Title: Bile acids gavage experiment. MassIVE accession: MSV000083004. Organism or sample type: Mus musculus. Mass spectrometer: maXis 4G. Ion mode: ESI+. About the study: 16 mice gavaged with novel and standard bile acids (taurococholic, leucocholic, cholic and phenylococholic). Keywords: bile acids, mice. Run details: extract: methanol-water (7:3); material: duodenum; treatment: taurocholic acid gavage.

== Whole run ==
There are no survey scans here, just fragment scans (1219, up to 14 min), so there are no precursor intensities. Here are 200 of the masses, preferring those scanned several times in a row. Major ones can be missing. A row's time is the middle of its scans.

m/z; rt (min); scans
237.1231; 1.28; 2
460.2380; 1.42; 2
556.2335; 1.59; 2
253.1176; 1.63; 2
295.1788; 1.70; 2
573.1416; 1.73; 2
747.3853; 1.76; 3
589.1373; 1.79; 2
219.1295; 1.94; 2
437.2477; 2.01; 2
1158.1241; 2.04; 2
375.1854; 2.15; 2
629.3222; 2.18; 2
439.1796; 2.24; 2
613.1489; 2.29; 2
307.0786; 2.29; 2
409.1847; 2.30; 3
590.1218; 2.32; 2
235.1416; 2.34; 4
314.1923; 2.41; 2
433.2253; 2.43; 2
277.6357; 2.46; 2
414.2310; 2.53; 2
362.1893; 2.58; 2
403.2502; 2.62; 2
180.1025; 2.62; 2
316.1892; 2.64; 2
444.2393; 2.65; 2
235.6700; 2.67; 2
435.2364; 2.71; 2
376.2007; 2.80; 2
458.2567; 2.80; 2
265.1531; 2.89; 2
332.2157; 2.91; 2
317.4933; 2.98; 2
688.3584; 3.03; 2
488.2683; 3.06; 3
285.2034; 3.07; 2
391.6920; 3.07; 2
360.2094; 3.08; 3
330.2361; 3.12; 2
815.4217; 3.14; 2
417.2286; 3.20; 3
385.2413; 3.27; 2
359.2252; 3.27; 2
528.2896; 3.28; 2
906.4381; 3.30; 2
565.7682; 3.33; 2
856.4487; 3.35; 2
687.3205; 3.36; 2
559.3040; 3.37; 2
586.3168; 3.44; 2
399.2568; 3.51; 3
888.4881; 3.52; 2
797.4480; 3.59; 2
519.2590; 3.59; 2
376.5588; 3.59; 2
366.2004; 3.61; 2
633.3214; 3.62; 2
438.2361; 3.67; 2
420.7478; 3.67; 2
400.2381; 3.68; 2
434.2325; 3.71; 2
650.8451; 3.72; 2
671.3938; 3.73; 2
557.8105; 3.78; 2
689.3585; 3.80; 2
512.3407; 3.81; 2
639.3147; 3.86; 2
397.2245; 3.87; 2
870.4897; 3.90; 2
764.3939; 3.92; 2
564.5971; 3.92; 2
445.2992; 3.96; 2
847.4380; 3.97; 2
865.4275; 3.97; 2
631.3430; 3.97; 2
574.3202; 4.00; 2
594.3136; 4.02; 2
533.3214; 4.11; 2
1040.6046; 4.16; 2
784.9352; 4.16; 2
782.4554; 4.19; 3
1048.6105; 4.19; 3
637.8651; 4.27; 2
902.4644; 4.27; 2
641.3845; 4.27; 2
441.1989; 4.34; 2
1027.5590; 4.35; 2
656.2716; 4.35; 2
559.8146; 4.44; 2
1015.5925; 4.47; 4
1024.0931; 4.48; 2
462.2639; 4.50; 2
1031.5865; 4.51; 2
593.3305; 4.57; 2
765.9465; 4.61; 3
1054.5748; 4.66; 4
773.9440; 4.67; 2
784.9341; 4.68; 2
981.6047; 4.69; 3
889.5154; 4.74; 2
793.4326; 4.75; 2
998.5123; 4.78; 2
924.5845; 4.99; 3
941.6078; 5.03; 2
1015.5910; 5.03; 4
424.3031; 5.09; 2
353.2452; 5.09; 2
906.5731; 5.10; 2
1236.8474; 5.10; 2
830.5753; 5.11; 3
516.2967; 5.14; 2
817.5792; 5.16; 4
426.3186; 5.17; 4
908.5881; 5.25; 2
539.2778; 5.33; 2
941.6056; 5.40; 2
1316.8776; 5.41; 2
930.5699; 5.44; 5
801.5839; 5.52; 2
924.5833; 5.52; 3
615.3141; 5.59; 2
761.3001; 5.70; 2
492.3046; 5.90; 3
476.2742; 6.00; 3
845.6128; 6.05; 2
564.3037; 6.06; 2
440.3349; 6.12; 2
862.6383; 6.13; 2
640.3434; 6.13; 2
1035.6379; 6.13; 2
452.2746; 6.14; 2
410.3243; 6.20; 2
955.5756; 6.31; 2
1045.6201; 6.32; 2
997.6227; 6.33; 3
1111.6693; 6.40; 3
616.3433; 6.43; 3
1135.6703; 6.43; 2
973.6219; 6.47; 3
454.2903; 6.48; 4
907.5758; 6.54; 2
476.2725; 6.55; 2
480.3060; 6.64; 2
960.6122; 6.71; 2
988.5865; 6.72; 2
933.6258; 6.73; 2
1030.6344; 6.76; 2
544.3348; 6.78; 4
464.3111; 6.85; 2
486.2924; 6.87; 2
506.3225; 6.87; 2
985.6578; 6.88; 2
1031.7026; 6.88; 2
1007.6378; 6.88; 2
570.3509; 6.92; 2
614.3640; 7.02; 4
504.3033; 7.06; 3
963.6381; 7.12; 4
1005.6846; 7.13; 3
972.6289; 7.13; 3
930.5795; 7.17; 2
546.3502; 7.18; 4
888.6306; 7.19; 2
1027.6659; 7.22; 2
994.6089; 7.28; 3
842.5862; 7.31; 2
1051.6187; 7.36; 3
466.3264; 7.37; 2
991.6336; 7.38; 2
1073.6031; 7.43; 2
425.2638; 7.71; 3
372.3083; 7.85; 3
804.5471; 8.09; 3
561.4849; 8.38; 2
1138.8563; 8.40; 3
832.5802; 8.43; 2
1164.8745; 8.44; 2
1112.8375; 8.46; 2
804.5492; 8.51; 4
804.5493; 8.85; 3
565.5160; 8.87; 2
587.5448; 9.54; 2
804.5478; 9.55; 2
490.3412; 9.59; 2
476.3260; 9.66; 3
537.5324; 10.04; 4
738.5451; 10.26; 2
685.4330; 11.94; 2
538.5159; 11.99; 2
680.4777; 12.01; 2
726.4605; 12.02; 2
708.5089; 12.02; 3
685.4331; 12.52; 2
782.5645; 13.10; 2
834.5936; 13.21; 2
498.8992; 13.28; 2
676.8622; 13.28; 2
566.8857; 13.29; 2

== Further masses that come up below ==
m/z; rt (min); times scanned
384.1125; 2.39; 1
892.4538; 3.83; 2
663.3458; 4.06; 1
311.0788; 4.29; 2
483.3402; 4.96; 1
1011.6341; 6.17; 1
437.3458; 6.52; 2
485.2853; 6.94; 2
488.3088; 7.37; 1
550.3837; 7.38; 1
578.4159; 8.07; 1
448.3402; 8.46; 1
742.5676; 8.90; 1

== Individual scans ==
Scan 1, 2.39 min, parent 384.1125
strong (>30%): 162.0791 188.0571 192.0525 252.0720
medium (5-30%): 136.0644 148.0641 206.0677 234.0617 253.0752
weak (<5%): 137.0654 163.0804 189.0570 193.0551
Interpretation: Neutral formula C14H17N5O8 ([M+H]+); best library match S-N6-succinyladenosine, SMILES O=C(O)CC(Nc1ncnc2c1ncn2C1OC(CO)C(O)C1O)C(=O)O.
Peak assignments:
252.0720 = C8H14NO8+
234.0617 = C8H12NO7+
192.0525 = C7H6N5O2+
188.0571 = C8H6N5O+
162.0791 = C9H10N2O+•
136.0644 = C7H8N2O+•

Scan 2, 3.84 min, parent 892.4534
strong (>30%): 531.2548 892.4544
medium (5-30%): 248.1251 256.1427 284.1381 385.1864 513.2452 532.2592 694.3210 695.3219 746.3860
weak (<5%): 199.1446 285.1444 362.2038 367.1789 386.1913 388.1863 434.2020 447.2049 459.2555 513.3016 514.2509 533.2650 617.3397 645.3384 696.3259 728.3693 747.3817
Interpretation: Likely CC(C)C(N)C(=O)NC(C(=O)NC(Cc1ccc(O)cc1)C(=O)N1CCCC1C(=O)NC(Cc1c[nH]c2ccccc12)C(=O)NC(C(=O)NC(CCC(N)=O)C(=O)O)C(C)O)C(C)C or a close isomer (C44H61N9O11, [M+H]+). Estimated probability 0.76.
Peak assignments:
892.4544 = C44H62N9O11+ (precursor)
746.3860 = C34H52N9O10+
284.1381 = C12H14N9+

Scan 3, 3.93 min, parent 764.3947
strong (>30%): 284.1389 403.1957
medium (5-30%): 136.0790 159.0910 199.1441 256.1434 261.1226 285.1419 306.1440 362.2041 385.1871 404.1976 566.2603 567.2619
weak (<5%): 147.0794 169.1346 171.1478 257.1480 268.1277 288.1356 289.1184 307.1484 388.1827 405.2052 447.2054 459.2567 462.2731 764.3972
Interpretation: Likely CC(C)C(N)C(=O)NC(C(=O)NC(Cc1ccc(O)cc1)C(=O)N1CCCC1C(=O)NC(Cc1c[nH]c2ccccc12)C(=O)NC(C(=O)O)C(C)O)C(C)C or a close isomer (C39H53N7O9, [M+H]+). Estimated probability 0.73.
Peak assignments:
764.3972 = C39H54N7O9+ (precursor)
447.2054 = C25H27N4O4+
362.2041 = C14H28N5O6+
199.1441 = C10H19N2O2+

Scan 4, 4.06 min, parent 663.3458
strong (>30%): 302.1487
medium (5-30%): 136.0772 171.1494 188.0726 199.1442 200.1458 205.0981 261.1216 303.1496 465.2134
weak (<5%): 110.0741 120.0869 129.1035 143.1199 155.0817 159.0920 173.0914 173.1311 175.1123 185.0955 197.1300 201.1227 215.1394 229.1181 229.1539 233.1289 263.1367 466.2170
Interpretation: Likely Tynorphin, CC(C)C(N)C(=O)NC(C(=O)NC(Cc1ccc(O)cc1)C(=O)N1CCCC1C(=O)NC(Cc1c[nH]c2ccccc12)C(=O)O)C(C)C or a close isomer (C35H46N6O7, [M+H]+). Estimated probability 0.73.
Peak assignments:
233.1289 = C13H17N2O2+
205.0981 = C11H13N2O2+
199.1442 = C10H19N2O2+
197.1300 = C10H17N2O2+
171.1494 = C9H19N2O+
136.0772 = C8H10NO+

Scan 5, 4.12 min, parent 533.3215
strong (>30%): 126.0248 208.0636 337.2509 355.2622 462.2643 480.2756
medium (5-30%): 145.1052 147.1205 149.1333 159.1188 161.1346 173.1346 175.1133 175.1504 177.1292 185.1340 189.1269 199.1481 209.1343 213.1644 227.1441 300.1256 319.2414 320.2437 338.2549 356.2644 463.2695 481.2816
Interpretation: [M+NH4]+ of C26H45NO7S; best candidate, uncertain: taurohyocholic acid, CC(CCC(=O)NCCS(=O)(=O)O)C1CCC2C3C(O)C(O)C4CC(O)CCC4(C)C3CCC12C. Estimated probability 0.67. Class: Steroids and steroid derivatives.
Chance of each structure for C26H45NO7S [M+NH4]+:
taurohyocholic acid, CC(CCC(=O)NCCS(=O)(=O)O)C1CCC2C3C(O)C(O)C4CC(O)CCC4(C)C3CCC12C (67%)
CC(CCC(=O)NCCS(=O)(=O)O)C1CCC2C3(O)CCC4CC(O)CCC4(C)C3CC(O)C12C (5%)
not listed (28%)
Peak assignments:
355.2622 = C19H35N2O4+
337.2509 = C19H33N2O3+
320.2437 = C16H34NO5+
319.2414 = C16H35N2O2S+
227.1441 = C16H19O+
213.1644 = C16H21+
209.1343 = C16H17+
199.1481 = C15H19+
185.1340 = C14H17+
175.1133 = C12H15O+
149.1333 = C11H17+
147.1205 = C8H19S+
145.1052 = C8H17S+
126.0248 = C5H6N2S+•

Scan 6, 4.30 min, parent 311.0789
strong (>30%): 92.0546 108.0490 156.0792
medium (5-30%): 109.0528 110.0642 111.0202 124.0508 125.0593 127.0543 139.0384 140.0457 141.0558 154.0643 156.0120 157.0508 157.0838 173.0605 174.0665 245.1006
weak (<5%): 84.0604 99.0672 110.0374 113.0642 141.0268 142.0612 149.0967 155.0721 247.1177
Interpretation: Likely Sulfadimethoxine, COc1cc(NS(=O)(=O)c2ccc(N)cc2)nc(OC)n1 (C12H14N4O4S, [M+H]+). Estimated probability 0.78. Class: Benzene and substituted derivatives.
Chance of each structure for C12H14N4O4S [M+H]+:
Sulfadimethoxine, COc1cc(NS(=O)(=O)c2ccc(N)cc2)nc(OC)n1 (78%)
Sulfadoxine, COc1ncnc(NS(=O)(=O)c2ccc(N)cc2)c1OC (8%)
sulphamoprine, COc1cc(OC)nc(NS(=O)(=O)c2ccc(N)cc2)n1 (7%)
not listed (7%)
Peak assignments:
156.0120 = C6H6NO2S+ (piece *S(=O)(=O)c1ccc(N)cc1)
141.0558 = C7H9O3+
140.0457 = C5H6N3O2+
127.0543 = C10H7+
125.0593 = C7H9O2+
124.0508 = C5H6N3O+
111.0202 = C4H3N2O2+
108.0490 = C3H10NOS+

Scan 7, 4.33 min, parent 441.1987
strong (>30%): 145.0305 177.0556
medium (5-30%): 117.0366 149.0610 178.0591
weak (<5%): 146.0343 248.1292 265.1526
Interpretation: [M+H]+ of C24H28N2O6: Diferuloyl putrescine, COc1cc(C=CC(=O)NCCCCNC(=O)C=Cc2ccc(O)c(OC)c2)ccc1O. Estimated probability 0.93.
Chance of each structure for C24H28N2O6 [M+H]+:
Diferuloyl putrescine, COc1cc(C=CC(=O)NCCCCNC(=O)C=Cc2ccc(O)c(OC)c2)ccc1O (93%)
not listed (7%)
Peak assignments:
177.0556 = C10H9O3+ feruloyl acylium
149.0610 = C9H9O2+ (piece *C=Cc1ccc(O)c(OC)c1)

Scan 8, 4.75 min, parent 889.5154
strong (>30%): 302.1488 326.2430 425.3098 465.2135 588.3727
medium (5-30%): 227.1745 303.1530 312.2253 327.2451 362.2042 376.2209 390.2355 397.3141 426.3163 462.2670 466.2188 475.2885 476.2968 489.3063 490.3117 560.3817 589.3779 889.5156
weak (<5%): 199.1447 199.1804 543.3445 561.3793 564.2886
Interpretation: [M+H]+ of C47H68N8O9; a weak lead is CC(C)CC(N)C(=O)NC(CC(C)C)C(=O)NC(C(=O)NC(C(=O)NC(Cc1ccc(O)cc1)C(=O)N1CCCC1C(=O)NC(Cc1c[nH]c2ccccc12)C(=O)O)C(C)C)C(C)C or something close to it. Estimated probability 0.67.
Peak assignments:
889.5156 = C47H69N8O9+ (precursor)
564.2886 = C35H38N3O4+
426.3163 = C31H40N+
425.3098 = C17H41N6O6+
397.3141 = C16H41N6O5+
390.2355 = C16H32N5O6+
376.2209 = C15H30N5O6+
362.2042 = C14H28N5O6+
326.2430 = C15H30N6O2+•
312.2253 = C11H30N5O5+
227.1745 = C8H19N8+

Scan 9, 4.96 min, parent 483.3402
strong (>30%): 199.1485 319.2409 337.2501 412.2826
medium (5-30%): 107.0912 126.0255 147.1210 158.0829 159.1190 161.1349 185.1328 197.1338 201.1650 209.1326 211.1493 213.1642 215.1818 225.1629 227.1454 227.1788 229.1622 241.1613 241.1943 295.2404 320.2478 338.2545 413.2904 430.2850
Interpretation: glycocholic acid, CC(CCC(=O)NCC(=O)O)C1CCC2C3C(O)CC4CC(O)CCC4(C)C3CC(O)C12C or a close isomer (C26H43NO6, [M+NH4]+). Estimated probability 0.98.
Chance of each structure for C26H43NO6 [M+NH4]+:
glycocholic acid, CC(CCC(=O)NCC(=O)O)C1CCC2C3C(O)CC4CC(O)CCC4(C)C3CC(O)C12C (30%)
CC(CCC(=O)NCC(=O)O)C1CCC2C3(O)CCC4CC(O)CCC4(C)C3CC(O)C12C (7%)
not listed (63%)
Peak assignments:
413.2904 = C23H41O6+ loss of C3H6N2
412.2826 = C23H40O6+•
337.2501 = C19H33N2O3+
295.2404 = C17H31N2O2+
213.1642 = C16H21+
211.1493 = C16H19+
209.1326 = C16H17+
201.1650 = C15H21+
199.1485 = C15H19+
197.1338 = C15H17+
185.1328 = C14H17+

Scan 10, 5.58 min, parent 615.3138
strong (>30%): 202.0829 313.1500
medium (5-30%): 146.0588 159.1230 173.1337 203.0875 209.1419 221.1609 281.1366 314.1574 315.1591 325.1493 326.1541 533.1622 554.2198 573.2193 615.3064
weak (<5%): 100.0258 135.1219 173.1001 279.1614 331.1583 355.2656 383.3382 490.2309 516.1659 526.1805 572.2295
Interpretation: [M+Na]+ of C33H44N4O6; best candidate, uncertain: Urobilinogen, CCC1=C(C)C(Cc2[nH]c(Cc3[nH]c(CC4NC(=O)C(C)=C4CC)c(C)c3CCC(=O)O)c(CCC(=O)O)c2C)NC1=O. Estimated probability 0.67. Class: Tetrapyrroles and derivatives. A better scan would help confirm this.
Chance of each structure for C33H44N4O6 [M+Na]+:
Urobilinogen, CCC1=C(C)C(Cc2[nH]c(Cc3[nH]c(CC4NC(=O)C(C)=C4CC)c(C)c3CCC(=O)O)c(CCC(=O)O)c2C)NC1=O (67%)
CCC1=C(C)C(Cc2[nH]c(Cc3[nH]c(CC4NC(=O)C(CC)=C4C)c(C)c3CCC(=O)O)c(CCC(=O)O)c2C)NC1=O (6%)
not listed (27%)
Peak assignments:
490.2309 = C26H33N3NaO5+
355.2656 = C24H35O2+
325.1493 = C12H22N4NaO5+
313.1500 = C11H22N4NaO5+
281.1366 = C13H22NaO5+
221.1609 = C8H21N4O3+
202.0829 = C7H12N3O4+
173.1337 = C13H17+
146.0588 = C7H9NNaO+

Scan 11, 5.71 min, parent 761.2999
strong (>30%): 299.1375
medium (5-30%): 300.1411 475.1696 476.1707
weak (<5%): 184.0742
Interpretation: [M+H]+ of C39H44N4O12; a weak lead is Bilirubin glucuronide, C=CC1=C(C)C(=Cc2[nH]c(Cc3[nH]c(C=C4NC(=O)C(C)=C4C=C)c(C)c3CCC(=O)O)c(CCC(=O)OC3OC(C(=O)O)C(O)C(O)C3O)c2C)NC1=O or something close to it. Estimated probability 0.53.
Chance of each structure for C39H44N4O12 [M+H]+:
Bilirubin glucuronide, C=CC1=C(C)C(=Cc2[nH]c(Cc3[nH]c(C=C4NC(=O)C(C)=C4C=C)c(C)c3CCC(=O)O)c(CCC(=O)OC3OC(C(=O)O)C(O)C(O)C3O)c2C)NC1=O (23%)
mono(glucosyluronic acid)bilirubin, C=CC1=C(C)C(=Cc2[nH]c(Cc3[nH]c(C=C4NC(=O)C(C)=C4C=C)c(C)c3CCC(=O)OC3OC(C(=O)O)C(O)C(O)C3O)c(CCC(=O)O)c2C)NC1=O (21%)
C=CC1=C(C)C(=Cc2[nH]c(Cc3[nH]c(C=C4NC(=O)C(C)=C4C=C)c(C)c3CCC(=O)O)c(CCC(=O)OC3C(O)C(O)OC(C(=O)O)C3O)c2C)NC1=O (3%)
C=CC1=C(C)C(=Cc2[nH]c(Cc3[nH]c(C=C4NC(=O)C(C)=C4C=C)c(C)c3CCC(=O)O)c(CCC(=O)OC3C(O)OC(C(=O)O)C(O)C3O)c2C)NC1=O (3%)
not listed (50%)
Peak assignments:
475.1696 = C18H27N4O11+

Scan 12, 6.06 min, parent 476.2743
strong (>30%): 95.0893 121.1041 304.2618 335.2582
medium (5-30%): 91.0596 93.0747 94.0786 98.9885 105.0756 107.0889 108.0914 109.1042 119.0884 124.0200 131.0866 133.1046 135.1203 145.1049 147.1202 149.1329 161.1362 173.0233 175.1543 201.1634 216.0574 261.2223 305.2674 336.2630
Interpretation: [M+H]+ of LPE 18:3, C23H42NO7P (rule-based lipid annotation). Double-bond position and branching are not determined.
Peak assignments:
335.2582 = C21H35O3+
261.2223 = C18H29O+
149.1329 = C11H17+
131.0866 = C10H11+

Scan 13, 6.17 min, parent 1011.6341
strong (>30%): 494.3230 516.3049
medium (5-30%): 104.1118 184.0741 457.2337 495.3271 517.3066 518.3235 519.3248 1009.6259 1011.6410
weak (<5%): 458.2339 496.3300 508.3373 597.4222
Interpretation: Tentatively the lipid LPC 17:2 (C25H48NO7P, [2M+H]+). This ion alone may not settle the call. Estimated probability 0.69.
Peak assignments:
1011.6410 = C50H97N2O14P2+ (precursor)
184.0741 = C5H15NO4P+

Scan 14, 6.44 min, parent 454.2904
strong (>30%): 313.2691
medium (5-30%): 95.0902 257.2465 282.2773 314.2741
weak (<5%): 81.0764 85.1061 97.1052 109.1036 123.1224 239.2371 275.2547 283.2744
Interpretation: [M+H]+ of LPE 16:0, C21H44NO7P; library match, given at the level the spectrum supports.
Peak assignments:
239.2371 = C16H31O+

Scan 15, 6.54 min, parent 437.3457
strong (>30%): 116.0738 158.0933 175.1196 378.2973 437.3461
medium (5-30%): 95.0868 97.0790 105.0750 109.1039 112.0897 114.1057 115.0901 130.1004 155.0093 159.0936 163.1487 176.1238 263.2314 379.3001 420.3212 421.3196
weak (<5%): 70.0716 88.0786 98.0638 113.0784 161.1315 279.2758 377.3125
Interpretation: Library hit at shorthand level: FA 18:2 amide of arginine | C24H44N4O3 | [M+H]+.
Peak assignments:
437.3461 = C24H45N4O3+ (precursor)
421.3196 = C23H41N4O3+ loss of CH4
175.1196 = C6H15N4O2+
158.0933 = C6H12N3O2+
95.0868 = C7H11+

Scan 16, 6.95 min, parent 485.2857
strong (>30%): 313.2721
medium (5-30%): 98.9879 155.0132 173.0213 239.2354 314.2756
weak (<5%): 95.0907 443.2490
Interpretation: LPG 16:0, C22H45O9P, [M+H]+ (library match).
Peak assignments:
173.0213 = C3H10O6P+

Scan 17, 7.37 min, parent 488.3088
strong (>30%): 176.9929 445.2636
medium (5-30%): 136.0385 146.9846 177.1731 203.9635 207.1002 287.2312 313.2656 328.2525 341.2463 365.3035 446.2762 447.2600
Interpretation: Tentatively the lipid LPE O-18:1 (C23H48NO6P, [M+Na]+). Estimated probability 0.61.
Peak assignments:
365.3035 = C21H42NaO3+
176.9929 = C3H7NaO5P+
146.9846 = C4H4O4P+

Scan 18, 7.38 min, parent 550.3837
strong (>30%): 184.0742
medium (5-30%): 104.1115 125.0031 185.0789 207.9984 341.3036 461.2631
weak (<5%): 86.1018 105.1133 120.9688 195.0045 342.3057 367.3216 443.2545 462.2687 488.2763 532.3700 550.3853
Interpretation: Lipid LPC 20:1 (C28H56NO7P, [M+H]+); chains and positions are not fixed. Estimated probability 0.98.
Peak assignments:
550.3853 = C28H57NO7P+ (precursor)
184.0742 = C5H15NO4P+

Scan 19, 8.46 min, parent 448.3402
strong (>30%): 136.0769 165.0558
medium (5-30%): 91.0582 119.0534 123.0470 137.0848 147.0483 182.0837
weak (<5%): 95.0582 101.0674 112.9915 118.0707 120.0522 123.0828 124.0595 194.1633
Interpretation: Level 2: C27H45NO4 | [M+H]+ | CCCCCCCCCCCCCCCCCC(=O)NC(Cc1ccc(O)cc1)C(=O)O Chain, branch and double-bond positions are not determined.
Peak assignments:
165.0558 = C9H9O3+
136.0769 = C8H10NO+

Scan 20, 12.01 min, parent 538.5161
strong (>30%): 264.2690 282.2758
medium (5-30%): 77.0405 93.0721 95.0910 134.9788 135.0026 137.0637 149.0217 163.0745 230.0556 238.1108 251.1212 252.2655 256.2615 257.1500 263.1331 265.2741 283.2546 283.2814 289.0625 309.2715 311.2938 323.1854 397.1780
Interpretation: Tentatively the lipid Cer 34:1;O2 (C34H67NO3, [M+H]+).

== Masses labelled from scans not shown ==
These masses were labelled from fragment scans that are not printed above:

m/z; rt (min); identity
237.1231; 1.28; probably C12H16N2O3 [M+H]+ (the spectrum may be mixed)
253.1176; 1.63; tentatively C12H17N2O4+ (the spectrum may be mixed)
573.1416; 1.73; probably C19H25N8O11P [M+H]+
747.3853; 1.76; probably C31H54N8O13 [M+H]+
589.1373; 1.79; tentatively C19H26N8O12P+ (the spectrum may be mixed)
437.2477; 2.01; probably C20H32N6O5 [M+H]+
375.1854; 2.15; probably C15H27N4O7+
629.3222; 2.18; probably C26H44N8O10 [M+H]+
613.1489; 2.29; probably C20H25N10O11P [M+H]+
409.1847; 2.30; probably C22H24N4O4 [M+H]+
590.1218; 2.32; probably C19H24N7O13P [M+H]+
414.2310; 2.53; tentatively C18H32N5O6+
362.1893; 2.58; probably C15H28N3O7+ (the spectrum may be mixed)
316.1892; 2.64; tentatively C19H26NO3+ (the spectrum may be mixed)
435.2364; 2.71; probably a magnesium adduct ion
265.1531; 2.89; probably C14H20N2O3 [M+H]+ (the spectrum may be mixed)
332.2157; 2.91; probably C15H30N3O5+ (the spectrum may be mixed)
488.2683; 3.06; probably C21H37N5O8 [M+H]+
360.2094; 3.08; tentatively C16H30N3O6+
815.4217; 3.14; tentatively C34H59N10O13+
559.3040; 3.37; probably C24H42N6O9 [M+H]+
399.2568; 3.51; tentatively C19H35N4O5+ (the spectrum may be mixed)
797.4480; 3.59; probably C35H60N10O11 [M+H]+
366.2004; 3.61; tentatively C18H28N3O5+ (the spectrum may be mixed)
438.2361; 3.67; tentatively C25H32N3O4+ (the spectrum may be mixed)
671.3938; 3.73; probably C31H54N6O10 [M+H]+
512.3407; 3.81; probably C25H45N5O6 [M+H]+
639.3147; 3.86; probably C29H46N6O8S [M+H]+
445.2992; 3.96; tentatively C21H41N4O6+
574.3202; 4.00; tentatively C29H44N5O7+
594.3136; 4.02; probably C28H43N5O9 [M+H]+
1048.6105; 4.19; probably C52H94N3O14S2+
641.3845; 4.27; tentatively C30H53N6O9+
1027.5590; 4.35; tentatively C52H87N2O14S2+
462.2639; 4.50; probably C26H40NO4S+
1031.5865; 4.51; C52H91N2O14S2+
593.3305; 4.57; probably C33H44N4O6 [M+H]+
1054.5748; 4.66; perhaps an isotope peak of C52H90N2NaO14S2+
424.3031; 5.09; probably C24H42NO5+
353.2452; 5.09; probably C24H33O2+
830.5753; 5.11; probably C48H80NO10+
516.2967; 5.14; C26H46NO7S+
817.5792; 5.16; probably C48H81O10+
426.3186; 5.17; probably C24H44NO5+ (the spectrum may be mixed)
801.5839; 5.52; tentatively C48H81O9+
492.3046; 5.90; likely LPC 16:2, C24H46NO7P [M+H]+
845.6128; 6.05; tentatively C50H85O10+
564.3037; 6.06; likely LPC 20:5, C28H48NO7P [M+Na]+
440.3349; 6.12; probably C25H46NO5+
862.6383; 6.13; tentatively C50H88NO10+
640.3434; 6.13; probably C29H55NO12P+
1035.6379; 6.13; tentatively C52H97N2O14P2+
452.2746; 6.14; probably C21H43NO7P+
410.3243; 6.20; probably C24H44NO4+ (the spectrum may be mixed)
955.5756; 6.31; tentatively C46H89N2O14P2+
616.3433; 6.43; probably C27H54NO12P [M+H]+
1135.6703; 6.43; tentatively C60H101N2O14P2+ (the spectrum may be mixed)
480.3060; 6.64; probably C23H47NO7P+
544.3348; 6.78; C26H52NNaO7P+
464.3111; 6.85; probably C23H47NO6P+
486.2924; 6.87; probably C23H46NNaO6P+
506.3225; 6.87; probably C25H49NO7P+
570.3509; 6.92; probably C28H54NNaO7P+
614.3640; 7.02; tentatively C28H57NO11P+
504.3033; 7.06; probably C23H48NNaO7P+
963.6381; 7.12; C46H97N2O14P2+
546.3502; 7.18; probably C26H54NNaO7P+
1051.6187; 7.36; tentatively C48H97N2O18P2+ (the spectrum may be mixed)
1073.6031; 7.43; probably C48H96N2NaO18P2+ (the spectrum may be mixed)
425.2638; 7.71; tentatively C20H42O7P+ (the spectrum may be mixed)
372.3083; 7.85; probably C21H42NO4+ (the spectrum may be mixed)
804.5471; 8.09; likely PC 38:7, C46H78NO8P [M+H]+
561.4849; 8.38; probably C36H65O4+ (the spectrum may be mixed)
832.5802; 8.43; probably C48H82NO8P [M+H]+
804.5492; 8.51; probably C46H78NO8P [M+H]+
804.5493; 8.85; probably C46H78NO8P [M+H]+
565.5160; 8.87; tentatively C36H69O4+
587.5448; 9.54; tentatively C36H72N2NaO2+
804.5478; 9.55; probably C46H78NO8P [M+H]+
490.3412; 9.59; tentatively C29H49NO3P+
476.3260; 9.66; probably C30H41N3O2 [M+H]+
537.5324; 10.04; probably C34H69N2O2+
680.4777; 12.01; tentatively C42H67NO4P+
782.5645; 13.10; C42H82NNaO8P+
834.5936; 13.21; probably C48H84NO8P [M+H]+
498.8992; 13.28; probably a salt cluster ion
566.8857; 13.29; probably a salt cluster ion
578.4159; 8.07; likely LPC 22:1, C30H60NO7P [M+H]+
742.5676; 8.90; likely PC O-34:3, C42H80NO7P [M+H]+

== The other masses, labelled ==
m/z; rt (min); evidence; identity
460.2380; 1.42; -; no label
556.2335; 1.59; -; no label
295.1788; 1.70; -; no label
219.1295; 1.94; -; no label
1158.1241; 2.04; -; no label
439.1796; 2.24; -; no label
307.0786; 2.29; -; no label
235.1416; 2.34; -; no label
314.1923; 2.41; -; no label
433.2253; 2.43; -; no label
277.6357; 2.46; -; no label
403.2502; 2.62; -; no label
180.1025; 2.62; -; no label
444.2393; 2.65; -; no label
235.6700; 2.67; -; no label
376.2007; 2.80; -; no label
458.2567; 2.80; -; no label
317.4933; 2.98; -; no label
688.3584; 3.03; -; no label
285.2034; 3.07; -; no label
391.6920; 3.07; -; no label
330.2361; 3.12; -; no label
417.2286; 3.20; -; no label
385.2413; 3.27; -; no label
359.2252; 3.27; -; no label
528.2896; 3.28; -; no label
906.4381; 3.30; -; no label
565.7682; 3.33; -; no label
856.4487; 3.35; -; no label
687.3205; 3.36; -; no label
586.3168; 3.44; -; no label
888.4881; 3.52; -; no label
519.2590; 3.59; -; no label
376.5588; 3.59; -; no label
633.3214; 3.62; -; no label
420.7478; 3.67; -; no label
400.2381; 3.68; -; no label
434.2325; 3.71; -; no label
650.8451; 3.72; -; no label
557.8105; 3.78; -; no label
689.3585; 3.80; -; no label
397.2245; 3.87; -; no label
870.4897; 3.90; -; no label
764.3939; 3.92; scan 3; likely CC(C)C(N)C(=O)NC(C(=O)NC(Cc1ccc(O)cc1)C(=O)N1CCCC1C(=O)NC(Cc1c[nH]c2ccccc12)C(=O)NC(C(=O)O)C(C)O)C(C)C or an isomer, C39H53N7O9 [M+H]+
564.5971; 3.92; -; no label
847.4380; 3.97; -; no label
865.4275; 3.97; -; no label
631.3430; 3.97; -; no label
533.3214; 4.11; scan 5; tentatively taurohyocholic acid, C26H45NO7S [M+NH4]+
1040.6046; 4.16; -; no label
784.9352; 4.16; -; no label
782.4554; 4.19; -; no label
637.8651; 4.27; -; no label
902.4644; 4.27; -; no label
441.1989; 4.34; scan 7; Diferuloyl putrescine, C24H28N2O6 [M+H]+
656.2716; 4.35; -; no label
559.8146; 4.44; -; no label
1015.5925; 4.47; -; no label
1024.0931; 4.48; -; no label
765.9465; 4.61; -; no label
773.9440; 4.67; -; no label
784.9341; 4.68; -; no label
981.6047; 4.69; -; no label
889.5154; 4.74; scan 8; tentatively CC(C)CC(N)C(=O)NC(CC(C)C)C(=O)NC(C(=O)NC(C(=O)NC(Cc1ccc(O)cc1)C(=O)N1CCCC1C(=O)NC(Cc1c[nH]c2ccccc12)C(=O)O)C(C)C)C(C)C or an isomer, C47H68N8O9 [M+H]+
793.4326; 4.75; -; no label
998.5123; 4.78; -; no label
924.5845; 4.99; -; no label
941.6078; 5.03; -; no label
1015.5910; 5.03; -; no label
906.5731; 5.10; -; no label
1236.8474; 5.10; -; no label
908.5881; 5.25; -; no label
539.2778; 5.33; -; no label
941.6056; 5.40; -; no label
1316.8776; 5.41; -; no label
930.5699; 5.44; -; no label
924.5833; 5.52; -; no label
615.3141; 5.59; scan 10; tentatively Urobilinogen, C33H44N4O6 [M+Na]+
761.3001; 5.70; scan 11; tentatively Bilirubin glucuronide or an isomer, C39H44N4O12 [M+H]+
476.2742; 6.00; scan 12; LPE 18:3, C23H42NO7P [M+H]+
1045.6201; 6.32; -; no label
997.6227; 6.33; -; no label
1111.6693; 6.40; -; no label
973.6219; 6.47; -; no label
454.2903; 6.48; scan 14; putatively LPE 16:0, C21H44NO7P [M+H]+
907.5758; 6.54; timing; probably [2M+H]+ of the molecule that gives 454.2903 (putatively LPE 16:0)
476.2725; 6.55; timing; probably [M+Na]+ of the molecule that gives 454.2903 (putatively LPE 16:0)
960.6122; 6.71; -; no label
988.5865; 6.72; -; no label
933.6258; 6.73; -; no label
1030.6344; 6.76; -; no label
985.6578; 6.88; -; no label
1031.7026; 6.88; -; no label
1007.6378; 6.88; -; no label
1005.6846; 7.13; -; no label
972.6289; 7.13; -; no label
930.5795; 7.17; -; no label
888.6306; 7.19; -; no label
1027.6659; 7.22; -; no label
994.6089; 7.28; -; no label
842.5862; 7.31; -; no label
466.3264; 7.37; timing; probably [M+H]+ of the molecule that gives 488.3088 (tentatively LPE O-18:1)
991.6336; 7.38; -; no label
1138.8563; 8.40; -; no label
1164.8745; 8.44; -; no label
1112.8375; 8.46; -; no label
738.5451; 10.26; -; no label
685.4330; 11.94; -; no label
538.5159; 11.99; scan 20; tentatively Cer 34:1;O2, C34H67NO3 [M+H]+
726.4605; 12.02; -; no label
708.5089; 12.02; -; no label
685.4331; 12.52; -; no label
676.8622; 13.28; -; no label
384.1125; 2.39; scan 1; putatively S-N6-succinyladenosine, C14H17N5O8 [M+H]+
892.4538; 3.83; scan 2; likely CC(C)C(N)C(=O)NC(C(=O)NC(Cc1ccc(O)cc1)C(=O)N1CCCC1C(=O)NC(Cc1c[nH]c2ccccc12)C(=O)NC(C(=O)NC(CCC(N)=O)C(=O)O)C(C)O)C(C)C or an isomer, C44H61N9O11 [M+H]+
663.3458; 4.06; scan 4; likely Tynorphin or an isomer, C35H46N6O7 [M+H]+
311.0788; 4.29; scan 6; likely Sulfadimethoxine, C12H14N4O4S [M+H]+, often an added standard
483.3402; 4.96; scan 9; glycocholic acid or an isomer, C26H43NO6 [M+NH4]+
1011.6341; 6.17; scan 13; tentatively LPC 17:2, C25H48NO7P [2M+H]+
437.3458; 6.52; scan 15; putatively FA 18:2 amide of arginine, C24H44N4O3 [M+H]+
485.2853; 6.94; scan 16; putatively LPG 16:0, C22H45O9P [M+H]+
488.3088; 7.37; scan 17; tentatively LPE O-18:1, C23H48NO6P [M+Na]+
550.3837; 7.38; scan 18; LPC 20:1, C28H56NO7P [M+H]+
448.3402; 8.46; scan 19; putatively CCCCCCCCCCCCCCCCCC(=O)NC(Cc1ccc(O)cc1)C(=O)O or an isomer, C27H45NO4 [M+H]+

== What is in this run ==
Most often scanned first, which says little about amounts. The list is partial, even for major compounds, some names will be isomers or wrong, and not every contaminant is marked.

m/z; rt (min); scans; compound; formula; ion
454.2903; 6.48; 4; putatively LPE 16:0; C21H44NO7P; [M+H]+
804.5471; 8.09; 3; likely PC 38:7; C46H78NO8P; [M+H]+
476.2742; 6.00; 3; LPE 18:3; C23H42NO7P; [M+H]+
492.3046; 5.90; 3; likely LPC 16:2; C24H46NO7P; [M+H]+
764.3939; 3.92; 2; likely CC(C)C(N)C(=O)NC(C(=O)NC(Cc1ccc(O)cc1)C(=O)N1CCCC1C(=O)NC(Cc1c[nH]c2ccccc12)C(=O)NC(C(=O)O)C(C)O)C(C)C or an isomer; C39H53N7O9; [M+H]+
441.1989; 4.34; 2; Diferuloyl putrescine; C24H28N2O6; [M+H]+
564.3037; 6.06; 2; likely LPC 20:5; C28H48NO7P; [M+Na]+
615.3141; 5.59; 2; tentatively Urobilinogen; C33H44N4O6; [M+Na]+
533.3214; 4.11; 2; tentatively taurohyocholic acid; C26H45NO7S; [M+NH4]+
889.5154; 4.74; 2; tentatively CC(C)CC(N)C(=O)NC(CC(C)C)C(=O)NC(C(=O)NC(C(=O)NC(Cc1ccc(O)cc1)C(=O)N1CCCC1C(=O)NC(Cc1c[nH]c2ccccc12)C(=O)O)C(C)C)C(C)C or an isomer; C47H68N8O9; [M+H]+
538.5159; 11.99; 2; tentatively Cer 34:1;O2; C34H67NO3; [M+H]+
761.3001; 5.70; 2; tentatively Bilirubin glucuronide or an isomer; C39H44N4O12; [M+H]+
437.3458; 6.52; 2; putatively FA 18:2 amide of arginine; C24H44N4O3; [M+H]+
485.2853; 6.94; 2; putatively LPG 16:0; C22H45O9P; [M+H]+
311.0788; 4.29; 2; likely Sulfadimethoxine, often an added standard; C12H14N4O4S; [M+H]+
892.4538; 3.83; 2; likely CC(C)C(N)C(=O)NC(C(=O)NC(Cc1ccc(O)cc1)C(=O)N1CCCC1C(=O)NC(Cc1c[nH]c2ccccc12)C(=O)NC(C(=O)NC(CCC(N)=O)C(=O)O)C(C)O)C(C)C or an isomer; C44H61N9O11; [M+H]+
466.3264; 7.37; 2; tentatively LPE O-18:1; C23H48NO6P; probably [M+H]+
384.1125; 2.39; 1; putatively S-N6-succinyladenosine; C14H17N5O8; [M+H]+
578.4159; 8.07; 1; likely LPC 22:1; C30H60NO7P; [M+H]+
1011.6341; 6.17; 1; tentatively LPC 17:2; C25H48NO7P; [2M+H]+
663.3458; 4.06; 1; likely Tynorphin or an isomer; C35H46N6O7; [M+H]+
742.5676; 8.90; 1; likely PC O-34:3; C42H80NO7P; [M+H]+
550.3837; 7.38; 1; LPC 20:1; C28H56NO7P; [M+H]+
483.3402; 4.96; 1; glycocholic acid or an isomer; C26H43NO6; [M+NH4]+
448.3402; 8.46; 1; putatively CCCCCCCCCCCCCCCCCC(=O)NC(Cc1ccc(O)cc1)C(=O)O or an isomer; C27H45NO4; [M+H]+